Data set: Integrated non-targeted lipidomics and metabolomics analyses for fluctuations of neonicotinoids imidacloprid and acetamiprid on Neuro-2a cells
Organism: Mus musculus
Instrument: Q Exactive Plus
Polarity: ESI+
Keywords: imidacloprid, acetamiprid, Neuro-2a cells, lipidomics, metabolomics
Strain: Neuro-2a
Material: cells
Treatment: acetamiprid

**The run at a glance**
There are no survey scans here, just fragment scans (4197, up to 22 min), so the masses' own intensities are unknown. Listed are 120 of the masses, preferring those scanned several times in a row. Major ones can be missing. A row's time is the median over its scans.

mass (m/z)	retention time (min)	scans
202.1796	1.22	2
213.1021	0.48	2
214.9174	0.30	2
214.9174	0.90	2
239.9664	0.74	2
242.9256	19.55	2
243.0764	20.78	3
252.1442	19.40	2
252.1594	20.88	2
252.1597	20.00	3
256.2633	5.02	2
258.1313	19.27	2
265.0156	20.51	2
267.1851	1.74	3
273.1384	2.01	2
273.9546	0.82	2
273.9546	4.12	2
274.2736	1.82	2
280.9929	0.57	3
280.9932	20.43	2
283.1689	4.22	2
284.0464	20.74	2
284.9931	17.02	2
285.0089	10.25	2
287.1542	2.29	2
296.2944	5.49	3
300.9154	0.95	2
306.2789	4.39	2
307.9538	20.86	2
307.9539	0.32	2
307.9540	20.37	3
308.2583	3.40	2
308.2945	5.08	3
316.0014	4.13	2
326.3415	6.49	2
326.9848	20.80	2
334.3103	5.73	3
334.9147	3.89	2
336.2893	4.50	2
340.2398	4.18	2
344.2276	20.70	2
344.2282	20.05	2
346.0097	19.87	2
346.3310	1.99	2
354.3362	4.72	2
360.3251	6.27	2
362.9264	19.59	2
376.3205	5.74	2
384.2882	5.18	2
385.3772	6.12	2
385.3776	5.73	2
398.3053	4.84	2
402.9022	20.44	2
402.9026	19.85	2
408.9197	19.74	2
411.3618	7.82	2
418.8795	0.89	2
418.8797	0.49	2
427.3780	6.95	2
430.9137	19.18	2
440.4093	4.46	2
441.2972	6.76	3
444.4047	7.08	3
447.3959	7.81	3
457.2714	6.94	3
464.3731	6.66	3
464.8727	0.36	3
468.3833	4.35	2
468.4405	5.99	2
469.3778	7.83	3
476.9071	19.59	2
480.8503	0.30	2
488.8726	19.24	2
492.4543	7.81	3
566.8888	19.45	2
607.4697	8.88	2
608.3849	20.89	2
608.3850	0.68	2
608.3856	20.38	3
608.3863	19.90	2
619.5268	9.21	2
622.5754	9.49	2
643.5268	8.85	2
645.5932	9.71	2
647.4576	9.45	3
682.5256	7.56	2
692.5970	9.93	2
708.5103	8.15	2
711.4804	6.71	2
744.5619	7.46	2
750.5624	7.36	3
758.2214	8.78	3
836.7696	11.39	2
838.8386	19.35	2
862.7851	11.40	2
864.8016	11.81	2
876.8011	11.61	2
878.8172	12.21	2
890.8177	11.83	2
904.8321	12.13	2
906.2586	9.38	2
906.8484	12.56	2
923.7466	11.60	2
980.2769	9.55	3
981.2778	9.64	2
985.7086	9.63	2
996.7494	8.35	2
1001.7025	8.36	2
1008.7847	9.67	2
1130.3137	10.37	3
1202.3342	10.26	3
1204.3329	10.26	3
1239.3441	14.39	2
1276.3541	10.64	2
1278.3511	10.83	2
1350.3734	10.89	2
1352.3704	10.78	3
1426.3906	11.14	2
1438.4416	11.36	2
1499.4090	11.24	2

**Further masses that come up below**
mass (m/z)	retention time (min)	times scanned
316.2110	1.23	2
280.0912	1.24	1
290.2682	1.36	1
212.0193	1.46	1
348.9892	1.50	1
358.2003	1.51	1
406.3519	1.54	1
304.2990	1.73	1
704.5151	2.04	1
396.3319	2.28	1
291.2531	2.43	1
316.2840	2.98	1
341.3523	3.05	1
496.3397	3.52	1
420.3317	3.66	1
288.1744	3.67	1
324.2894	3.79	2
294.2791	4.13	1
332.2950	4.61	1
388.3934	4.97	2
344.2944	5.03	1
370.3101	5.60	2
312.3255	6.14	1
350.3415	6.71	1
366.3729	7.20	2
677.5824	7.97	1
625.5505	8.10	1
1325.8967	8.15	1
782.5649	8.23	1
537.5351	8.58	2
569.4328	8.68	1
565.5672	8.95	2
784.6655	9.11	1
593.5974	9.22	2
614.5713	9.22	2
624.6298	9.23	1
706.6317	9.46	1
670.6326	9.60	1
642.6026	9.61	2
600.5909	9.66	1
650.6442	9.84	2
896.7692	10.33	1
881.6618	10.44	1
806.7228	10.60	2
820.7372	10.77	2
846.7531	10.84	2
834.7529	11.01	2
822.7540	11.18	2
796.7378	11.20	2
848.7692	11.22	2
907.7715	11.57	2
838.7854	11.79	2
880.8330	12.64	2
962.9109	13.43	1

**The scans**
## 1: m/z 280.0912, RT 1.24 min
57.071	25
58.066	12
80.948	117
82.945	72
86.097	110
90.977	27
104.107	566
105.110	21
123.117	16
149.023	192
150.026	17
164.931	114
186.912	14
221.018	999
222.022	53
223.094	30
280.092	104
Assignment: Glycero-3-phosphocholine, C[N+](C)(C)CCOP(=O)([O-])OCC(O)CO or a close isomer (C8H20NO6P, [M+Na]+). Estimated probability 0.95. Class: Glycerophospholipids.
Structure candidates for C8H20NO6P [M+Na]+, most likely first:
  Glycero-3-phosphocholine, C[N+](C)(C)CCOP(=O)([O-])OCC(O)CO, p=44%
  beta-glycerylphosphocholine, C[N+](C)(C)CCOP(=O)([O-])OC(CO)CO, p=4%
  other, p=52%
Peaks:
  86.097 C5H12N+ (loss of C3H8NaO6P)
  104.107 C5H14NO+ (loss of C3H6NaO5P)
  221.018 C5H11NaO6P+ (loss of C3H9N)
  280.092 precursor

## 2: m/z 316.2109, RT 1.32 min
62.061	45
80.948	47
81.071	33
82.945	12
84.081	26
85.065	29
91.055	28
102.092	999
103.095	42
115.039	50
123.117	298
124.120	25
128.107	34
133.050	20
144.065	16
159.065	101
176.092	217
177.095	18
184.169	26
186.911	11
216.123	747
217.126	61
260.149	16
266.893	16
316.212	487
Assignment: Tentatively COC(=O)CCC(=O)OCCN1C(C)(C)CC(O)CC1(C)C (C16H29NO5, [M+H]+). Estimated probability 0.62. Class: Fatty Acyls.
Structure candidates for C16H29NO5 [M+H]+, most likely first:
  COC(=O)CCC(=O)OCCN1C(C)(C)CC(O)CC1(C)C, p=62%
  C=C(CC(=O)OC)OOCCN1C(C)(C)CC(O)CC1(C)C, p=7%
  COC(=O)CCC(=O)OCCN1C(C)(C)CCC(O)C1(C)C, p=5%
  other, p=26%
Peaks:
  62.061 C2H8NO+
  102.092 C5H12NO+
  115.039 C5H7O3+
  159.065 C7H11O4+ (loss of C9H19NO)
  176.092 C7H14NO4+ (loss of C9H16O)
  216.123 C10H18NO4+ (loss of C6H12O)
  316.212 precursor

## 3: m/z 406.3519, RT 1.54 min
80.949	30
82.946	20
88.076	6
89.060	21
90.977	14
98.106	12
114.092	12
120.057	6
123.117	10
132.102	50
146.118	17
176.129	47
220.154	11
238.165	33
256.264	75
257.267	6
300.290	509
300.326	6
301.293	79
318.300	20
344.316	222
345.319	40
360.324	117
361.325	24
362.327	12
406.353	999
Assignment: Likely CCCCCCCCCCCCN(CCOCCO)CCOCCOCCO or a close isomer (C22H47NO5, [M+H]+). Estimated probability 0.74. Class: Organonitrogen compounds.
Peaks:
  132.102 C6H14NO2+
  176.129 C8H18NO3+
  238.165 C10H24NO5+ (loss of C12H24)
  256.264 C16H34NO+ (loss of C6H14O4)
  300.290 C18H38NO2+ (loss of C4H10O3)
  344.316 C20H42NO3+ (loss of C2H6O2)
  406.353 precursor

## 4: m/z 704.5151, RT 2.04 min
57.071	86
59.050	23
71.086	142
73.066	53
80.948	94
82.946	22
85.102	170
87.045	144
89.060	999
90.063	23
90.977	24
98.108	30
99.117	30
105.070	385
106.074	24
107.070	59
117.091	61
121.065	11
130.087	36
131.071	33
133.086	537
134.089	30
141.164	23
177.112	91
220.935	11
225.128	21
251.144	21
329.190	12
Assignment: [M+NH4]+ of C34H70O13; a weak lead is CCCCCCCCCCOCCOCCOCCOCCOCCOCCOCCOCCOCCOCCOCCOCCO or something close to it. Estimated probability 0.56. Class: Organooxygen compounds.
Peaks:
  57.071 C4H9+
  71.086 C5H11+
  73.066 C4H9O+
  85.102 C6H13+
  87.045 C4H7O2+
  89.060 C4H9O2+
  105.070 C8H9+
  107.070 C4H11O3+
  117.091 C6H13O2+
  133.086 C6H13O3+
  177.112 C8H17O4+

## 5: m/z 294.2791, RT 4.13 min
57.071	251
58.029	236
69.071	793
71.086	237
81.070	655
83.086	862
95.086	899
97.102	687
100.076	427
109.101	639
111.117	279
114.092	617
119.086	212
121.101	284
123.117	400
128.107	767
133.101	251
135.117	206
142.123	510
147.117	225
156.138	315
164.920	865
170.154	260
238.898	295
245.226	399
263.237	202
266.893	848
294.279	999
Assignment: Tentatively the lipid FA 18:2 amide of methylamine (C19H35NO, [M+H]+). A better scan would help confirm this. Estimated probability 0.60.
Peaks:
  57.071 C4H9+
  58.029 C2H4NO+
  69.071 C5H9+
  71.086 C5H11+
  81.070 C6H9+
  83.086 C6H11+
  95.086 C7H11+ (loss of C12H25NO)
  97.102 C7H13+ (loss of C12H23NO)
  100.076 C5H10NO+ (loss of C14H26)
  109.101 C8H13+ (loss of C11H23NO)
  111.117 C8H15+ (loss of C11H21NO)
  114.092 C6H12NO+ (loss of C13H24)
  119.086 C9H11+
  121.101 C9H13+ (loss of C10H23NO)
  128.107 C7H14NO+ (loss of C12H22)
  133.101 C10H13+
  135.117 C10H15+ (loss of C9H21NO)
  142.123 C8H16NO+ (loss of C11H20)
  147.117 C11H15+
  156.138 C9H18NO+ (loss of C10H18)
  170.154 C10H20NO+ (loss of C9H16)
  245.226 C18H29+
  263.237 C18H31O+ (loss of CH5N)
  294.279 precursor

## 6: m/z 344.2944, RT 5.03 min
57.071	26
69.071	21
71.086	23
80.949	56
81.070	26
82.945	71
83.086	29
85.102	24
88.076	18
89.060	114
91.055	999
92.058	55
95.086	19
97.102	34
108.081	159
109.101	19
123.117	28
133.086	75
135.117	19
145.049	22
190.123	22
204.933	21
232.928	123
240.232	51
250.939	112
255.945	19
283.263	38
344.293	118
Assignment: Tentatively the lipid FA 16:1 amide of benzylamine (C23H37NO, [M+H]+). Estimated probability 0.56.
Peaks:
  91.055 C7H7+
  108.081 C7H10N+
  240.232 C15H30NO+ (loss of C8H8)
  344.293 precursor

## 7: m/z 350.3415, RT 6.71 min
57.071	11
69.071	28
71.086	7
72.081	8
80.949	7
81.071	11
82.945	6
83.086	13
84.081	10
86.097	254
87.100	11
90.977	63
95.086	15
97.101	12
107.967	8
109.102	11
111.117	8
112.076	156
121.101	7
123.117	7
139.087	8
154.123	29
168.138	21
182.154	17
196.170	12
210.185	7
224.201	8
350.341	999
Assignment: Probably FA 18:1 amide of piperidine, C23H43NO, as [M+H]+. Estimated probability 0.82.
Peaks:
  57.071 C4H9+
  69.071 C5H9+
  81.071 C6H9+
  83.086 C6H11+
  86.097 C5H12N+
  95.086 C7H11+
  97.101 C7H13+
  109.102 C8H13+
  112.076 C6H10NO+
  154.123 C9H16NO+ (loss of C14H28)
  168.138 C10H18NO+ (loss of C13H26)
  182.154 C11H20NO+ (loss of C12H24)
  196.170 C12H22NO+ (loss of C11H22)
  350.341 precursor

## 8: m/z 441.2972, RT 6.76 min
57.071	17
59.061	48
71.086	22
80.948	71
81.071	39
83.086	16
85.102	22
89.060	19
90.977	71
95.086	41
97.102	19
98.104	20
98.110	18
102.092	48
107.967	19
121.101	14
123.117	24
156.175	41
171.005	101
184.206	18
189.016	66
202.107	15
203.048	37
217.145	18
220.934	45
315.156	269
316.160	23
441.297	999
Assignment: [M+Na]+ of C26H42O4; a weak lead is Diisononyl phthalate, CC(C)CCCCCCOC(=O)c1ccccc1C(=O)OCCCCCCC(C)C or something close to it. Estimated probability 0.56. Class: Benzene and substituted derivatives.
Structure candidates for C26H42O4 [M+Na]+, most likely first:
  Diisononyl phthalate, CC(C)CCCCCCOC(=O)c1ccccc1C(=O)OCCCCCCC(C)C, p=36%
  bis(4,6-dimethylheptyl) benzene-1,2-dicarboxylate, CC(C)CC(C)CCCOC(=O)c1ccccc1C(=O)OCCCC(C)CC(C)C, p=7%
  Bis(3,5,5-trimethylhexyl) phthalate, CC(CCOC(=O)c1ccccc1C(=O)OCCC(C)CC(C)(C)C)CC(C)(C)C, p=5%
  CCCCC(C)CCCOC(=O)c1ccccc1C(=O)OCCCCCCC(C)C, p=4%
  other, p=48%
Peaks:
  57.071 C4H9+
  71.086 C5H11+
  81.071 C6H9+
  83.086 C6H11+
  85.102 C6H13+
  95.086 C7H11+
  97.102 C7H13+
  121.101 C9H13+
  189.016 C8H6NaO4+
  217.145 C11H21O4+
  315.156 C17H24NaO4+ (loss of C9H18)
  441.297 precursor

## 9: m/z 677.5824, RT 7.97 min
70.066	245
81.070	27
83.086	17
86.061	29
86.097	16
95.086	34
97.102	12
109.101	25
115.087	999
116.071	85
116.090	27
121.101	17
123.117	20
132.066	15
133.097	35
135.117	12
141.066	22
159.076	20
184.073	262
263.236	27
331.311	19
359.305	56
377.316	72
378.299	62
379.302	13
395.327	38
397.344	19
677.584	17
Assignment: [M+H]+ of C41H76N2O5; a weak lead is CCCC=CCC=CCCCCCCCC(=O)OC(CCCCCCCCCCC)CCCCCCCC(=O)NC(CCCN)C(=O)O or something close to it. Estimated probability 0.53.
Peaks:
  70.066 C4H8N+
  115.087 C5H11N2O+
  116.071 C5H10NO2+
  359.305 C23H39N2O+
  377.316 C23H41N2O2+
  677.584 precursor

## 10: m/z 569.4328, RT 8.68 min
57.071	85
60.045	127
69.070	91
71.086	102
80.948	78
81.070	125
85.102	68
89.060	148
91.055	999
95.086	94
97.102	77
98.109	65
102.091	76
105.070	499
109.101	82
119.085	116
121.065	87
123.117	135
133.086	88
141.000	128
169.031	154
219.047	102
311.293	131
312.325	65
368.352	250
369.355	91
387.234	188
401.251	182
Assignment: [M+K]+ of C35H62O3; a weak lead is Irganox 1076, CCCCCCCCCCCCCCCCCCOC(=O)CCc1cc(C(C)(C)C)c(O)c(C(C)(C)C)c1 or something close to it. This ion alone may not settle the call. Estimated probability 0.57.
Peaks:
  57.071 C4H9+
  69.070 C5H9+
  71.086 C5H11+
  81.070 C6H9+
  85.102 C6H13+
  91.055 C7H7+
  95.086 C7H11+
  97.102 C7H13+
  105.070 C8H9+
  109.101 C8H13+
  119.085 C9H11+
  121.065 C8H9O+

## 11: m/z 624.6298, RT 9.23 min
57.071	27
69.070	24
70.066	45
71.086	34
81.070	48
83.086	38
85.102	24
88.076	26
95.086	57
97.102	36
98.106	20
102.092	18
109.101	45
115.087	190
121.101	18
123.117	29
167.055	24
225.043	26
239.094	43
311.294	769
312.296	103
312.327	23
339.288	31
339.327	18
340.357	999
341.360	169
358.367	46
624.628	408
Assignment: [M+H]+ of C40H81NO3; a weak lead is 2-[2-hydroxyethyl(octadecyl)amino]ethyl octadecanoate, CCCCCCCCCCCCCCCCCCN(CCO)CCOC(=O)CCCCCCCCCCCCCCCCC or something close to it. Estimated probability 0.68. Class: Fatty Acyls.
Peaks:
  70.066 C4H8N+
  81.070 C6H9+
  95.086 C7H11+
  109.101 C8H13+
  311.294 C20H39O2+
  340.357 C22H46NO+
  624.628 precursor

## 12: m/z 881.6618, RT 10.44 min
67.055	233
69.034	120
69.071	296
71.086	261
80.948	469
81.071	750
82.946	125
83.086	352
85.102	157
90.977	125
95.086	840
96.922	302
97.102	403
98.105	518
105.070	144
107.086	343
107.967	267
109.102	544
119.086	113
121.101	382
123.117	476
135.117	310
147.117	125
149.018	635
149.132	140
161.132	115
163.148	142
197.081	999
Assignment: Likely CCCCCCCCCCCCCCCCCC(=O)OCC1OC(OC2CCC3(C)C(=CCC4C3CCC3(C)C(C(C)CCC(CC)C(C)C)CCC43)C2)C(O)C(O)C1O or a close isomer (C53H94O7, [M+K]+). Estimated probability 0.82. Class: Steroids and steroid derivatives. This ion alone may not settle the call.
Peaks:
  67.055 C5H7+
  69.034 C4H5O+
  69.071 C5H9+
  71.086 C5H11+
  81.071 C6H9+
  83.086 C6H11+
  85.102 C6H13+
  95.086 C7H11+
  97.102 C7H13+
  105.070 C8H9+
  107.086 C8H11+
  109.102 C8H13+
  119.086 C9H11+
  121.101 C9H13+
  135.117 C10H15+
  147.117 C11H15+
  149.132 C11H17+
  161.132 C12H17+
  163.148 C12H19+
  197.081 C10H13O4+

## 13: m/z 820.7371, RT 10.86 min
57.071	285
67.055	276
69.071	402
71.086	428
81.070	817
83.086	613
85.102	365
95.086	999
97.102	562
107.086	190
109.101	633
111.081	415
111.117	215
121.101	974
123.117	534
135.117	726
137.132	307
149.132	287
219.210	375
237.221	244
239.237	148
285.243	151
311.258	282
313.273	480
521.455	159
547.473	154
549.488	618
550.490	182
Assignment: Lipid: TG 48:2 (C51H94O6, [M+NH4]+). Sum composition; the individual chains are not resolved.
Peaks:
  57.071 C4H9+
  67.055 C5H7+
  69.071 C5H9+
  71.086 C5H11+
  81.070 C6H9+
  83.086 C6H11+
  85.102 C6H13+
  95.086 C7H11+
  97.102 C7H13+
  107.086 C8H11+
  109.101 C8H13+
  111.081 C7H11O+
  111.117 C8H15+
  121.101 C9H13+
  135.117 C10H15+
  137.132 C10H17+
  149.132 C11H17+
  219.210 C16H27+
  237.221 C16H29O+
  239.237 C16H31O+
  285.243 C17H33O3+
  311.258 C19H35O3+
  313.273 C19H37O3+
  547.473 C35H63O4+
  549.488 C35H65O4+

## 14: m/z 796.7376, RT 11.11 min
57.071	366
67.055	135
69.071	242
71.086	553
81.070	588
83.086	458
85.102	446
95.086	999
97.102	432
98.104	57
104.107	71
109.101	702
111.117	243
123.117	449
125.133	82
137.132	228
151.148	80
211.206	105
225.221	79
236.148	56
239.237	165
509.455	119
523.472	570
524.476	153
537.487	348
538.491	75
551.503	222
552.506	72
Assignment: Level 3: TG 46:0 | C49H94O6 | [M+NH4]+.
Peaks:
  57.071 C4H9+
  67.055 C5H7+
  69.071 C5H9+
  71.086 C5H11+
  81.070 C6H9+
  83.086 C6H11+
  85.102 C6H13+
  95.086 C7H11+
  97.102 C7H13+
  109.101 C8H13+
  111.117 C8H15+
  125.133 C9H17+
  137.132 C10H17+
  151.148 C11H19+
  211.206 C14H27O+
  225.221 C15H29O+
  239.237 C16H31O+
  523.472 C33H63O4+
  537.487 C34H65O4+
  551.503 C35H67O4+

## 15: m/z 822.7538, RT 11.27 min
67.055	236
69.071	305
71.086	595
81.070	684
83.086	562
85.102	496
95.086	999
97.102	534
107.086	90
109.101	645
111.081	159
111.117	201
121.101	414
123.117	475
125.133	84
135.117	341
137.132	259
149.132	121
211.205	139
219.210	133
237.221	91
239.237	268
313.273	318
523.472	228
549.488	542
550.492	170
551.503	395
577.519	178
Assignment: Level 3: TG 48:1 | C51H96O6 | [M+NH4]+.
Peaks:
  67.055 C5H7+
  69.071 C5H9+
  71.086 C5H11+
  81.070 C6H9+
  83.086 C6H11+
  85.102 C6H13+
  95.086 C7H11+
  97.102 C7H13+
  107.086 C8H11+
  109.101 C8H13+
  111.081 C7H11O+
  111.117 C8H15+
  121.101 C9H13+
  125.133 C9H17+
  135.117 C10H15+
  137.132 C10H17+
  149.132 C11H17+
  219.210 C16H27+
  239.237 C16H31O+
  313.273 C19H37O3+
  523.472 C33H63O4+
  549.488 C35H65O4+
  551.503 C35H67O4+
  577.519 C37H69O4+

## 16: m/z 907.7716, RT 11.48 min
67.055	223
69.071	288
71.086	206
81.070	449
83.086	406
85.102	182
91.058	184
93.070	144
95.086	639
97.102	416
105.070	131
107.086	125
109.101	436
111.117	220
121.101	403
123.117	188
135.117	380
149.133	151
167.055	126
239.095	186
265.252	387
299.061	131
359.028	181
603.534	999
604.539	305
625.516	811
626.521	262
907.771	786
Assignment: Tentative: TG 54:3 (C57H104O6, [M+Na]+). Class: triacylglycerol.
Peaks:
  69.071 C5H9+
  81.070 C6H9+
  83.086 C6H11+
  93.070 C7H9+
  95.086 C7H11+
  97.102 C7H13+
  107.086 C8H11+
  109.101 C8H13+
  111.117 C8H15+
  121.101 C9H13+
  135.117 C10H15+
  149.133 C11H17+
  265.252 C18H33O+
  625.516 C39H70NaO4+
  907.771 precursor

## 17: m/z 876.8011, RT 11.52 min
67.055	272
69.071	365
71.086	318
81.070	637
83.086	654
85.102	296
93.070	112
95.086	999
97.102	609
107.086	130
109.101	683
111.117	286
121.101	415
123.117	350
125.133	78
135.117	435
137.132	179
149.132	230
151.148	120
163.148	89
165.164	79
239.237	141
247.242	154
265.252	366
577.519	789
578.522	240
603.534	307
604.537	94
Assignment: Level 3: TG 52:2 | C55H102O6 | [M+NH4]+.
Peaks:
  67.055 C5H7+
  69.071 C5H9+
  71.086 C5H11+
  81.070 C6H9+
  83.086 C6H11+
  85.102 C6H13+
  93.070 C7H9+
  95.086 C7H11+
  97.102 C7H13+
  107.086 C8H11+
  109.101 C8H13+
  111.117 C8H15+
  121.101 C9H13+
  125.133 C9H17+
  135.117 C10H15+
  137.132 C10H17+
  149.132 C11H17+
  151.148 C11H19+
  163.148 C12H19+
  165.164 C12H21+
  239.237 C16H31O+
  247.242 C18H31+
  265.252 C18H33O+
  577.519 C37H69O4+
  603.534 C39H71O4+

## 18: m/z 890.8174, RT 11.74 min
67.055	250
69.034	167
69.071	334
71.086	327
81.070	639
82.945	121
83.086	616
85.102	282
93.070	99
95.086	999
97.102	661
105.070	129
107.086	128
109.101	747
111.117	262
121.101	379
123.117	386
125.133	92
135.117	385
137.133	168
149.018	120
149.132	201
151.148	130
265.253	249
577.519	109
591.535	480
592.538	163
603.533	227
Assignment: Lipid: TG 53:2 (C56H104O6, [M+NH4]+).
Peaks:
  67.055 C5H7+
  69.034 C4H5O+
  69.071 C5H9+
  71.086 C5H11+
  81.070 C6H9+
  83.086 C6H11+
  85.102 C6H13+
  93.070 C7H9+
  95.086 C7H11+
  97.102 C7H13+
  105.070 C8H9+
  107.086 C8H11+
  109.101 C8H13+
  111.117 C8H15+
  121.101 C9H13+
  125.133 C9H17+
  135.117 C10H15+
  137.133 C10H17+
  149.132 C11H17+
  151.148 C11H19+
  265.253 C18H33O+
  577.519 C37H69O4+
  591.535 C38H71O4+

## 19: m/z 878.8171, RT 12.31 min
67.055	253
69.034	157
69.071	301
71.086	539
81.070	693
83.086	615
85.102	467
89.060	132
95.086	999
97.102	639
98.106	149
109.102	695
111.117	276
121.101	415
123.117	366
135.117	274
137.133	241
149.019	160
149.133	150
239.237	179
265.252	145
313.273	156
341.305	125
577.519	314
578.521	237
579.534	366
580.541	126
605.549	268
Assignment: [M+NH4]+ of TG 52:1, C55H104O6 (rule-based lipid annotation). Sum composition; the individual chains are not resolved.
Peaks:
  67.055 C5H7+
  69.034 C4H5O+
  69.071 C5H9+
  71.086 C5H11+
  81.070 C6H9+
  83.086 C6H11+
  85.102 C6H13+
  95.086 C7H11+
  97.102 C7H13+
  109.102 C8H13+
  111.117 C8H15+
  121.101 C9H13+
  135.117 C10H15+
  137.133 C10H17+
  149.133 C11H17+
  239.237 C16H31O+
  265.252 C18H33O+
  313.273 C19H37O3+
  341.305 C21H41O3+
  577.519 C37H69O4+
  579.534 C37H71O4+
  605.549 C39H73O4+

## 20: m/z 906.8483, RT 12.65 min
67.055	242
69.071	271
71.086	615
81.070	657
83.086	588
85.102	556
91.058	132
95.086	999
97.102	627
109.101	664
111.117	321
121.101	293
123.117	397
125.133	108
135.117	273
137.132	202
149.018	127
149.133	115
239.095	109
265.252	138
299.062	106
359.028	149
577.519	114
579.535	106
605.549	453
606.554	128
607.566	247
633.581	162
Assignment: [M+NH4]+ of TG 54:1, C57H108O6 (rule-based lipid annotation).
Peaks:
  67.055 C5H7+
  69.071 C5H9+
  71.086 C5H11+
  81.070 C6H9+
  83.086 C6H11+
  85.102 C6H13+
  95.086 C7H11+
  97.102 C7H13+
  109.101 C8H13+
  111.117 C8H15+
  121.101 C9H13+
  125.133 C9H17+
  135.117 C10H15+
  137.132 C10H17+
  149.133 C11H17+
  265.252 C18H33O+
  577.519 C37H69O4+
  579.535 C37H71O4+
  605.549 C39H73O4+
  607.566 C39H75O4+
  633.581 C41H77O4+

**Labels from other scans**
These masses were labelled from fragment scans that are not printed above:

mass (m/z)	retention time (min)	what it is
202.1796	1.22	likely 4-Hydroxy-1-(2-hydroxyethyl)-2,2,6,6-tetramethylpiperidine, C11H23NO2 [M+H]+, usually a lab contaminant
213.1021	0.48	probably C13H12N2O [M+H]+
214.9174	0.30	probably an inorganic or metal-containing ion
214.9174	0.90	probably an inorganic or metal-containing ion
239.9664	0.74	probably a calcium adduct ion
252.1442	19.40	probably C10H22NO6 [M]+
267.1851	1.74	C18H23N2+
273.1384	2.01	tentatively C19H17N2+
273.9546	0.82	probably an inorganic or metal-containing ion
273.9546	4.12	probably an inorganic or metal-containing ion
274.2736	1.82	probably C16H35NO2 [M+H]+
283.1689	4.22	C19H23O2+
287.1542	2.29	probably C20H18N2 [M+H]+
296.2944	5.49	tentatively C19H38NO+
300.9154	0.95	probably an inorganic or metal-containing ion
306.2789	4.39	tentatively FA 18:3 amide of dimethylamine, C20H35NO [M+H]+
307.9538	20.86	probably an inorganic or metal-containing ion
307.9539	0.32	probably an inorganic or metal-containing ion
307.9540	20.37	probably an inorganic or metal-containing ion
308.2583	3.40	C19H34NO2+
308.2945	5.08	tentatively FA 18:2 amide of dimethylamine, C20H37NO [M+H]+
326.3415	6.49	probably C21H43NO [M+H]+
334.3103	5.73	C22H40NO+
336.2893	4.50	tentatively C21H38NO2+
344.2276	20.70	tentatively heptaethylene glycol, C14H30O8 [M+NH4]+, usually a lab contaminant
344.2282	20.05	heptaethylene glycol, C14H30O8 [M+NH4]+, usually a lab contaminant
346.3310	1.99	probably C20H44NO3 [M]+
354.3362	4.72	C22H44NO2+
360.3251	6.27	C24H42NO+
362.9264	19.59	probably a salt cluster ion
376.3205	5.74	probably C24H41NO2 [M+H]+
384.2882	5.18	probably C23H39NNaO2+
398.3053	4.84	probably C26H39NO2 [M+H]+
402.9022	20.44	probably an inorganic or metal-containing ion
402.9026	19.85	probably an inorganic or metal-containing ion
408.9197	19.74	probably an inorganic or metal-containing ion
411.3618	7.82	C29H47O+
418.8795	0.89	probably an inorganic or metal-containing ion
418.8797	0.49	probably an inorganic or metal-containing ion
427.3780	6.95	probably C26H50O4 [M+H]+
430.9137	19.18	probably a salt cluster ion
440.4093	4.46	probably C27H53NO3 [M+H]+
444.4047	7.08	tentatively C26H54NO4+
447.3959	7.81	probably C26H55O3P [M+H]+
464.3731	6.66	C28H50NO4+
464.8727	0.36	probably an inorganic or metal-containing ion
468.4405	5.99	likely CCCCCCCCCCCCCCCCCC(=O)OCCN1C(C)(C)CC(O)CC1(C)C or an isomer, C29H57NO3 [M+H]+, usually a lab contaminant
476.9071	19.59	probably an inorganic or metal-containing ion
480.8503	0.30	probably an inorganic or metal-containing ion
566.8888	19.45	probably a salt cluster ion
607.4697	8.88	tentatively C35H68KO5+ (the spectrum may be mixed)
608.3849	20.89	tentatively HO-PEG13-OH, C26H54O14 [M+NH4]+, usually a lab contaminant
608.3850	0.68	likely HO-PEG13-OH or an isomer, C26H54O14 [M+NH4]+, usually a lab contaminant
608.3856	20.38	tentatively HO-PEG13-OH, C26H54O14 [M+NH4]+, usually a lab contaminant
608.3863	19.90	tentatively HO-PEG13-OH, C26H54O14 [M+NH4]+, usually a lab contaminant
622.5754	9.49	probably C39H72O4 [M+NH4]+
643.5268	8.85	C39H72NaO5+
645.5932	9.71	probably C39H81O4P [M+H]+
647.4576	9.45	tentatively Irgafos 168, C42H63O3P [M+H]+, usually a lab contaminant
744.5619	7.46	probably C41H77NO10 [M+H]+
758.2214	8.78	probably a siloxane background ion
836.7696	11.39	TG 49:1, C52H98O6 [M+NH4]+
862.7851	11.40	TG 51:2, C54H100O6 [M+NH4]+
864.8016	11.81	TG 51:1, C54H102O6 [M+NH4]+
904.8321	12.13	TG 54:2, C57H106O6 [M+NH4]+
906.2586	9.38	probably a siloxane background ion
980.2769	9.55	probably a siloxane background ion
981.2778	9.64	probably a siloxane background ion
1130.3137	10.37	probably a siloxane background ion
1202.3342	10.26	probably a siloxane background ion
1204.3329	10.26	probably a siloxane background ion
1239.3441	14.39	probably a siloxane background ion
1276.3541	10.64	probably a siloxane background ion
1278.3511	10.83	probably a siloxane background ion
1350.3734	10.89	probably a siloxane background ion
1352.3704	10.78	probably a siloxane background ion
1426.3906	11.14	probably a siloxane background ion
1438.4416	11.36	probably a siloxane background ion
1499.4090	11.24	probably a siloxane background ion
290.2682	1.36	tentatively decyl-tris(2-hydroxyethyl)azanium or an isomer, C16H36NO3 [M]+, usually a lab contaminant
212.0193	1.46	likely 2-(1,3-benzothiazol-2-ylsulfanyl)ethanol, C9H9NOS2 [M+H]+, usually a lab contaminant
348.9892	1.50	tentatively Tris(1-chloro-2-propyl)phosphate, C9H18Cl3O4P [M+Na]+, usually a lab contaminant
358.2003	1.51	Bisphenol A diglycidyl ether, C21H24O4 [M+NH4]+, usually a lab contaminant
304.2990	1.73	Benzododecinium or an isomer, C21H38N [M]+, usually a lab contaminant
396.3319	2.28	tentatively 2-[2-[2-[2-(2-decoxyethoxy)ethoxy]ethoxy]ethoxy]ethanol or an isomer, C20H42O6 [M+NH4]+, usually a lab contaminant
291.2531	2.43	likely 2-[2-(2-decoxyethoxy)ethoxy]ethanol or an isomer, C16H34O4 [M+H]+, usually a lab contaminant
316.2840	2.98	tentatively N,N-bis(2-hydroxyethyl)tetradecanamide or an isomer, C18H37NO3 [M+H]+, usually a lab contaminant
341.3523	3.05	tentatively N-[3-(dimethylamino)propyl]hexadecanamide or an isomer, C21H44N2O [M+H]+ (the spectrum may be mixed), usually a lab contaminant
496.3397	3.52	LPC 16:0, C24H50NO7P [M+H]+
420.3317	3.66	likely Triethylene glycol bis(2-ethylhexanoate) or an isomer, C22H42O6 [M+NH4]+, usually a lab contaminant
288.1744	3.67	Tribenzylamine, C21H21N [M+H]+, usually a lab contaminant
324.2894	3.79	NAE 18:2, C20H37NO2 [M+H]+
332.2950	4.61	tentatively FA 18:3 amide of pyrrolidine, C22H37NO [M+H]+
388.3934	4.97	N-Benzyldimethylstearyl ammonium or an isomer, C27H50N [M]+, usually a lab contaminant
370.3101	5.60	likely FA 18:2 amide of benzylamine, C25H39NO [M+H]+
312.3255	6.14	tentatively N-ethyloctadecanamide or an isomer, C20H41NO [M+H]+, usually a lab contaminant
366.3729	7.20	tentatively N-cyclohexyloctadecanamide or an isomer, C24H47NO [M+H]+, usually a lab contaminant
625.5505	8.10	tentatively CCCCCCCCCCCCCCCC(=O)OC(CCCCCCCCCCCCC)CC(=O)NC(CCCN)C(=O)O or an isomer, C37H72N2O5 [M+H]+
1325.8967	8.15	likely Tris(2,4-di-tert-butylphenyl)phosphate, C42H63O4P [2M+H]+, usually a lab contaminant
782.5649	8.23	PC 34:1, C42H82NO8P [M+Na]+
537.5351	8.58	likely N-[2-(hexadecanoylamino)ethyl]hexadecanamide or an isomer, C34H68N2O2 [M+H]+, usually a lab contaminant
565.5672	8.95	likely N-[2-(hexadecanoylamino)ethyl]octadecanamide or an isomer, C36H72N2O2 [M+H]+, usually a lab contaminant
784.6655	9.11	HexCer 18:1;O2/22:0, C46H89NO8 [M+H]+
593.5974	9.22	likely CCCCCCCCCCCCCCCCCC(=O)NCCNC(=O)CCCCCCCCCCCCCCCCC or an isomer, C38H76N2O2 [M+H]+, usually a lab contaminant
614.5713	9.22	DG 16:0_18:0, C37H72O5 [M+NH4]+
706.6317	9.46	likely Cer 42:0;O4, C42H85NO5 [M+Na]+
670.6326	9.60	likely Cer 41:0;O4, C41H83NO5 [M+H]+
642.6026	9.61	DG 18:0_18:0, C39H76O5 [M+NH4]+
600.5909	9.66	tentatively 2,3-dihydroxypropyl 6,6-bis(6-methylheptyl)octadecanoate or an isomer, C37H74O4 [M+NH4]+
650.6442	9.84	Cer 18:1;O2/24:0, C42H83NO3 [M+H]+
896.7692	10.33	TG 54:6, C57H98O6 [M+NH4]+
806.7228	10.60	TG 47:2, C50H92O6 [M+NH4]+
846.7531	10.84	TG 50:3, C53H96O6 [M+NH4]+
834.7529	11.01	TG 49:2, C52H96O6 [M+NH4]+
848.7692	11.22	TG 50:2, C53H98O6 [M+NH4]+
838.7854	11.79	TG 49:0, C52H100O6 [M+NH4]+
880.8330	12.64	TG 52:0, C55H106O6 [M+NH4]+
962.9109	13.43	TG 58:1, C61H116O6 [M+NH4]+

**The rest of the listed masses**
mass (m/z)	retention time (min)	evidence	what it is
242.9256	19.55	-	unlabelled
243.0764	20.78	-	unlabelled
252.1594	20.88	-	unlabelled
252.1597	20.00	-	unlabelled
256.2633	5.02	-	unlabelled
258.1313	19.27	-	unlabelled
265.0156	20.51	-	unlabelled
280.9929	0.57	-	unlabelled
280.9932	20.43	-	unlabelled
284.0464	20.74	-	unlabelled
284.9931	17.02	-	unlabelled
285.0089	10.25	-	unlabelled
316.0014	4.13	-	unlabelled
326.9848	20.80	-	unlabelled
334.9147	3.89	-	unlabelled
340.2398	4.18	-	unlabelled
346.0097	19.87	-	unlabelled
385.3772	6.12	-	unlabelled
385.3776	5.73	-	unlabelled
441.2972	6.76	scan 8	tentatively Diisononyl phthalate or an isomer, C26H42O4 [M+Na]+, usually a lab contaminant
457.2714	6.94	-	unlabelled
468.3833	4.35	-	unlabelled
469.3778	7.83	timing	probably [M+Na]+ of the molecule that gives 447.3959 (C26H55O3P)
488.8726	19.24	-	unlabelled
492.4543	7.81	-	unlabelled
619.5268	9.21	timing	probably [M+Na]+ of the molecule that gives 614.5713 (DG 16:0_18:0)
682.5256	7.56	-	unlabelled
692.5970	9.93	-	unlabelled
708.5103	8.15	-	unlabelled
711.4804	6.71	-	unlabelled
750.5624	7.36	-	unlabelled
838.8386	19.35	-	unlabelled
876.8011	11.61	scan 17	TG 52:2, C55H102O6 [M+NH4]+
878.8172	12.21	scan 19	TG 52:1, C55H104O6 [M+NH4]+
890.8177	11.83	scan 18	TG 53:2, C56H104O6 [M+NH4]+
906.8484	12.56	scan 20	TG 54:1, C57H108O6 [M+NH4]+
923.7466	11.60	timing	probably [M+K]+ of the molecule that gives 907.7715 (tentatively TG 54:3 or an isomer)
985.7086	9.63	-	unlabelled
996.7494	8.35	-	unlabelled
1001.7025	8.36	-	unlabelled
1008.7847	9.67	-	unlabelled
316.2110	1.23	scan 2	tentatively COC(=O)CCC(=O)OCCN1C(C)(C)CC(O)CC1(C)C, C16H29NO5 [M+H]+, usually a lab contaminant
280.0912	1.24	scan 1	Glycero-3-phosphocholine or an isomer, C8H20NO6P [M+Na]+
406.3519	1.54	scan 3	likely CCCCCCCCCCCCN(CCOCCO)CCOCCOCCO or an isomer, C22H47NO5 [M+H]+, usually a lab contaminant
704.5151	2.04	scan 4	tentatively CCCCCCCCCCOCCOCCOCCOCCOCCOCCOCCOCCOCCOCCOCCOCCO or an isomer, C34H70O13 [M+NH4]+, usually a lab contaminant
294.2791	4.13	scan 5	tentatively FA 18:2 amide of methylamine, C19H35NO [M+H]+
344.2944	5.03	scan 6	tentatively FA 16:1 amide of benzylamine, C23H37NO [M+H]+
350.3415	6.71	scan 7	likely FA 18:1 amide of piperidine, C23H43NO [M+H]+
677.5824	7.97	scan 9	tentatively CCCC=CCC=CCCCCCCCC(=O)OC(CCCCCCCCCCC)CCCCCCCC(=O)NC(CCCN)C(=O)O or an isomer, C41H76N2O5 [M+H]+
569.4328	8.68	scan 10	tentatively Irganox 1076 or an isomer, C35H62O3 [M+K]+, usually a lab contaminant
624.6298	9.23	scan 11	tentatively 2-[2-hydroxyethyl(octadecyl)amino]ethyl octadecanoate or an isomer, C40H81NO3 [M+H]+, usually a lab contaminant
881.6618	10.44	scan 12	likely CCCCCCCCCCCCCCCCCC(=O)OCC1OC(OC2CCC3(C)C(=CCC4C3CCC3(C)C(C(C)CCC(CC)C(C)C)CCC43)C2)C(O)C(O)C1O or an isomer, C53H94O7 [M+K]+
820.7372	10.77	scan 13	TG 48:2, C51H94O6 [M+NH4]+
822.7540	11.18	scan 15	TG 48:1, C51H96O6 [M+NH4]+
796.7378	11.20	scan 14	TG 46:0, C49H94O6 [M+NH4]+
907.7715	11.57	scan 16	tentatively TG 54:3 or an isomer, C57H104O6 [M+Na]+

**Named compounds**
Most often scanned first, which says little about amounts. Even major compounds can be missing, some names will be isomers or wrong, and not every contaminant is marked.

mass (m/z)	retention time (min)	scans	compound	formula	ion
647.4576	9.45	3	tentatively Irgafos 168, usually a lab contaminant	C42H63O3P	[M+H]+
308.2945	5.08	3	tentatively FA 18:2 amide of dimethylamine	C20H37NO	[M+H]+
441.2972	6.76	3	tentatively Diisononyl phthalate or an isomer, usually a lab contaminant	C26H42O4	[M+Na]+
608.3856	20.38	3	tentatively HO-PEG13-OH, usually a lab contaminant	C26H54O14	[M+NH4]+
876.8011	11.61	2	TG 52:2	C55H102O6	[M+NH4]+
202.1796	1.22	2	likely 4-Hydroxy-1-(2-hydroxyethyl)-2,2,6,6-tetramethylpiperidine, usually a lab contaminant	C11H23NO2	[M+H]+
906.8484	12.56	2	TG 54:1	C57H108O6	[M+NH4]+
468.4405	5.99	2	likely CCCCCCCCCCCCCCCCCC(=O)OCCN1C(C)(C)CC(O)CC1(C)C or an isomer, usually a lab contaminant	C29H57NO3	[M+H]+
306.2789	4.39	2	tentatively FA 18:3 amide of dimethylamine	C20H35NO	[M+H]+
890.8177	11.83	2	TG 53:2	C56H104O6	[M+NH4]+
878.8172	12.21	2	TG 52:1	C55H104O6	[M+NH4]+
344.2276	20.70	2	tentatively heptaethylene glycol, usually a lab contaminant	C14H30O8	[M+NH4]+
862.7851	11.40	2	TG 51:2	C54H100O6	[M+NH4]+
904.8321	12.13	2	TG 54:2	C57H106O6	[M+NH4]+
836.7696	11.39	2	TG 49:1	C52H98O6	[M+NH4]+
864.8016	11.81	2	TG 51:1	C54H102O6	[M+NH4]+
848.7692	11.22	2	TG 50:2	C53H98O6	[M+NH4]+
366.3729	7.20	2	tentatively N-cyclohexyloctadecanamide or an isomer, usually a lab contaminant	C24H47NO	[M+H]+
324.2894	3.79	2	NAE 18:2	C20H37NO2	[M+H]+
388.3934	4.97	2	N-Benzyldimethylstearyl ammonium or an isomer, usually a lab contaminant	C27H50N	[M]+
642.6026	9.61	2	DG 18:0_18:0	C39H76O5	[M+NH4]+
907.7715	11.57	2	tentatively TG 54:3 or an isomer	C57H104O6	[M+Na]+
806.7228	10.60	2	TG 47:2	C50H92O6	[M+NH4]+
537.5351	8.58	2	likely N-[2-(hexadecanoylamino)ethyl]hexadecanamide or an isomer, usually a lab contaminant	C34H68N2O2	[M+H]+
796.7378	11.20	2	TG 46:0	C49H94O6	[M+NH4]+
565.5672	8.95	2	likely N-[2-(hexadecanoylamino)ethyl]octadecanamide or an isomer, usually a lab contaminant	C36H72N2O2	[M+H]+
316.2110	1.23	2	tentatively COC(=O)CCC(=O)OCCN1C(C)(C)CC(O)CC1(C)C, usually a lab contaminant	C16H29NO5	[M+H]+
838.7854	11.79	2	TG 49:0	C52H100O6	[M+NH4]+
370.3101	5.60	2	likely FA 18:2 amide of benzylamine	C25H39NO	[M+H]+
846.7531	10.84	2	TG 50:3	C53H96O6	[M+NH4]+
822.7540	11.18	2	TG 48:1	C51H96O6	[M+NH4]+
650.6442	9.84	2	Cer 18:1;O2/24:0	C42H83NO3	[M+H]+
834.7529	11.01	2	TG 49:2	C52H96O6	[M+NH4]+
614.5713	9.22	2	DG 16:0_18:0	C37H72O5	[M+NH4]+
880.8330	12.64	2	TG 52:0	C55H106O6	[M+NH4]+
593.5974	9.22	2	likely CCCCCCCCCCCCCCCCCC(=O)NCCNC(=O)CCCCCCCCCCCCCCCCC or an isomer, usually a lab contaminant	C38H76N2O2	[M+H]+
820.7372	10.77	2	TG 48:2	C51H94O6	[M+NH4]+
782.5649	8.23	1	PC 34:1	C42H82NO8P	[M+Na]+
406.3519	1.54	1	likely CCCCCCCCCCCCN(CCOCCO)CCOCCOCCO or an isomer, usually a lab contaminant	C22H47NO5	[M+H]+
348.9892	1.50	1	tentatively Tris(1-chloro-2-propyl)phosphate, usually a lab contaminant	C9H18Cl3O4P	[M+Na]+
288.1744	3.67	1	Tribenzylamine, usually a lab contaminant	C21H21N	[M+H]+
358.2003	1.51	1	Bisphenol A diglycidyl ether, usually a lab contaminant	C21H24O4	[M+NH4]+
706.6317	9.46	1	likely Cer 42:0;O4	C42H85NO5	[M+Na]+
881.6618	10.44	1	likely CCCCCCCCCCCCCCCCCC(=O)OCC1OC(OC2CCC3(C)C(=CCC4C3CCC3(C)C(C(C)CCC(CC)C(C)C)CCC43)C2)C(O)C(O)C1O or an isomer	C53H94O7	[M+K]+
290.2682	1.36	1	tentatively decyl-tris(2-hydroxyethyl)azanium or an isomer, usually a lab contaminant	C16H36NO3	[M]+
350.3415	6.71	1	likely FA 18:1 amide of piperidine	C23H43NO	[M+H]+
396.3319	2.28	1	tentatively 2-[2-[2-[2-(2-decoxyethoxy)ethoxy]ethoxy]ethoxy]ethanol or an isomer, usually a lab contaminant	C20H42O6	[M+NH4]+
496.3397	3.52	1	LPC 16:0	C24H50NO7P	[M+H]+
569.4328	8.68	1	tentatively Irganox 1076 or an isomer, usually a lab contaminant	C35H62O3	[M+K]+
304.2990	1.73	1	Benzododecinium or an isomer, usually a lab contaminant	C21H38N	[M]+
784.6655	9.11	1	HexCer 18:1;O2/22:0	C46H89NO8	[M+H]+
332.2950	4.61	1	tentatively FA 18:3 amide of pyrrolidine	C22H37NO	[M+H]+
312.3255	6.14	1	tentatively N-ethyloctadecanamide or an isomer, usually a lab contaminant	C20H41NO	[M+H]+
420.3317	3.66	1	likely Triethylene glycol bis(2-ethylhexanoate) or an isomer, usually a lab contaminant	C22H42O6	[M+NH4]+
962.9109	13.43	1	TG 58:1	C61H116O6	[M+NH4]+
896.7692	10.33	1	TG 54:6	C57H98O6	[M+NH4]+
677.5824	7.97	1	tentatively CCCC=CCC=CCCCCCCCC(=O)OC(CCCCCCCCCCC)CCCCCCCC(=O)NC(CCCN)C(=O)O or an isomer	C41H76N2O5	[M+H]+
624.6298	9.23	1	tentatively 2-[2-hydroxyethyl(octadecyl)amino]ethyl octadecanoate or an isomer, usually a lab contaminant	C40H81NO3	[M+H]+
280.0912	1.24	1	Glycero-3-phosphocholine or an isomer	C8H20NO6P	[M+Na]+
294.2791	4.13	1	tentatively FA 18:2 amide of methylamine	C19H35NO	[M+H]+
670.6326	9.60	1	likely Cer 41:0;O4	C41H83NO5	[M+H]+
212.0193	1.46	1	likely 2-(1,3-benzothiazol-2-ylsulfanyl)ethanol, usually a lab contaminant	C9H9NOS2	[M+H]+
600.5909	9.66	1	tentatively 2,3-dihydroxypropyl 6,6-bis(6-methylheptyl)octadecanoate or an isomer	C37H74O4	[M+NH4]+
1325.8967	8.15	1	likely Tris(2,4-di-tert-butylphenyl)phosphate, usually a lab contaminant	C42H63O4P	[2M+H]+
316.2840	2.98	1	tentatively N,N-bis(2-hydroxyethyl)tetradecanamide or an isomer, usually a lab contaminant	C18H37NO3	[M+H]+
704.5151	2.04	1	tentatively CCCCCCCCCCOCCOCCOCCOCCOCCOCCOCCOCCOCCOCCOCCOCCO or an isomer, usually a lab contaminant	C34H70O13	[M+NH4]+
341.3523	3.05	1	tentatively N-[3-(dimethylamino)propyl]hexadecanamide or an isomer (the spectrum may be mixed), usually a lab contaminant	C21H44N2O	[M+H]+
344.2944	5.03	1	tentatively FA 16:1 amide of benzylamine	C23H37NO	[M+H]+
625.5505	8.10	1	tentatively CCCCCCCCCCCCCCCC(=O)OC(CCCCCCCCCCCCC)CC(=O)NC(CCCN)C(=O)O or an isomer	C37H72N2O5	[M+H]+
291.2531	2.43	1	likely 2-[2-(2-decoxyethoxy)ethoxy]ethanol or an isomer, usually a lab contaminant	C16H34O4	[M+H]+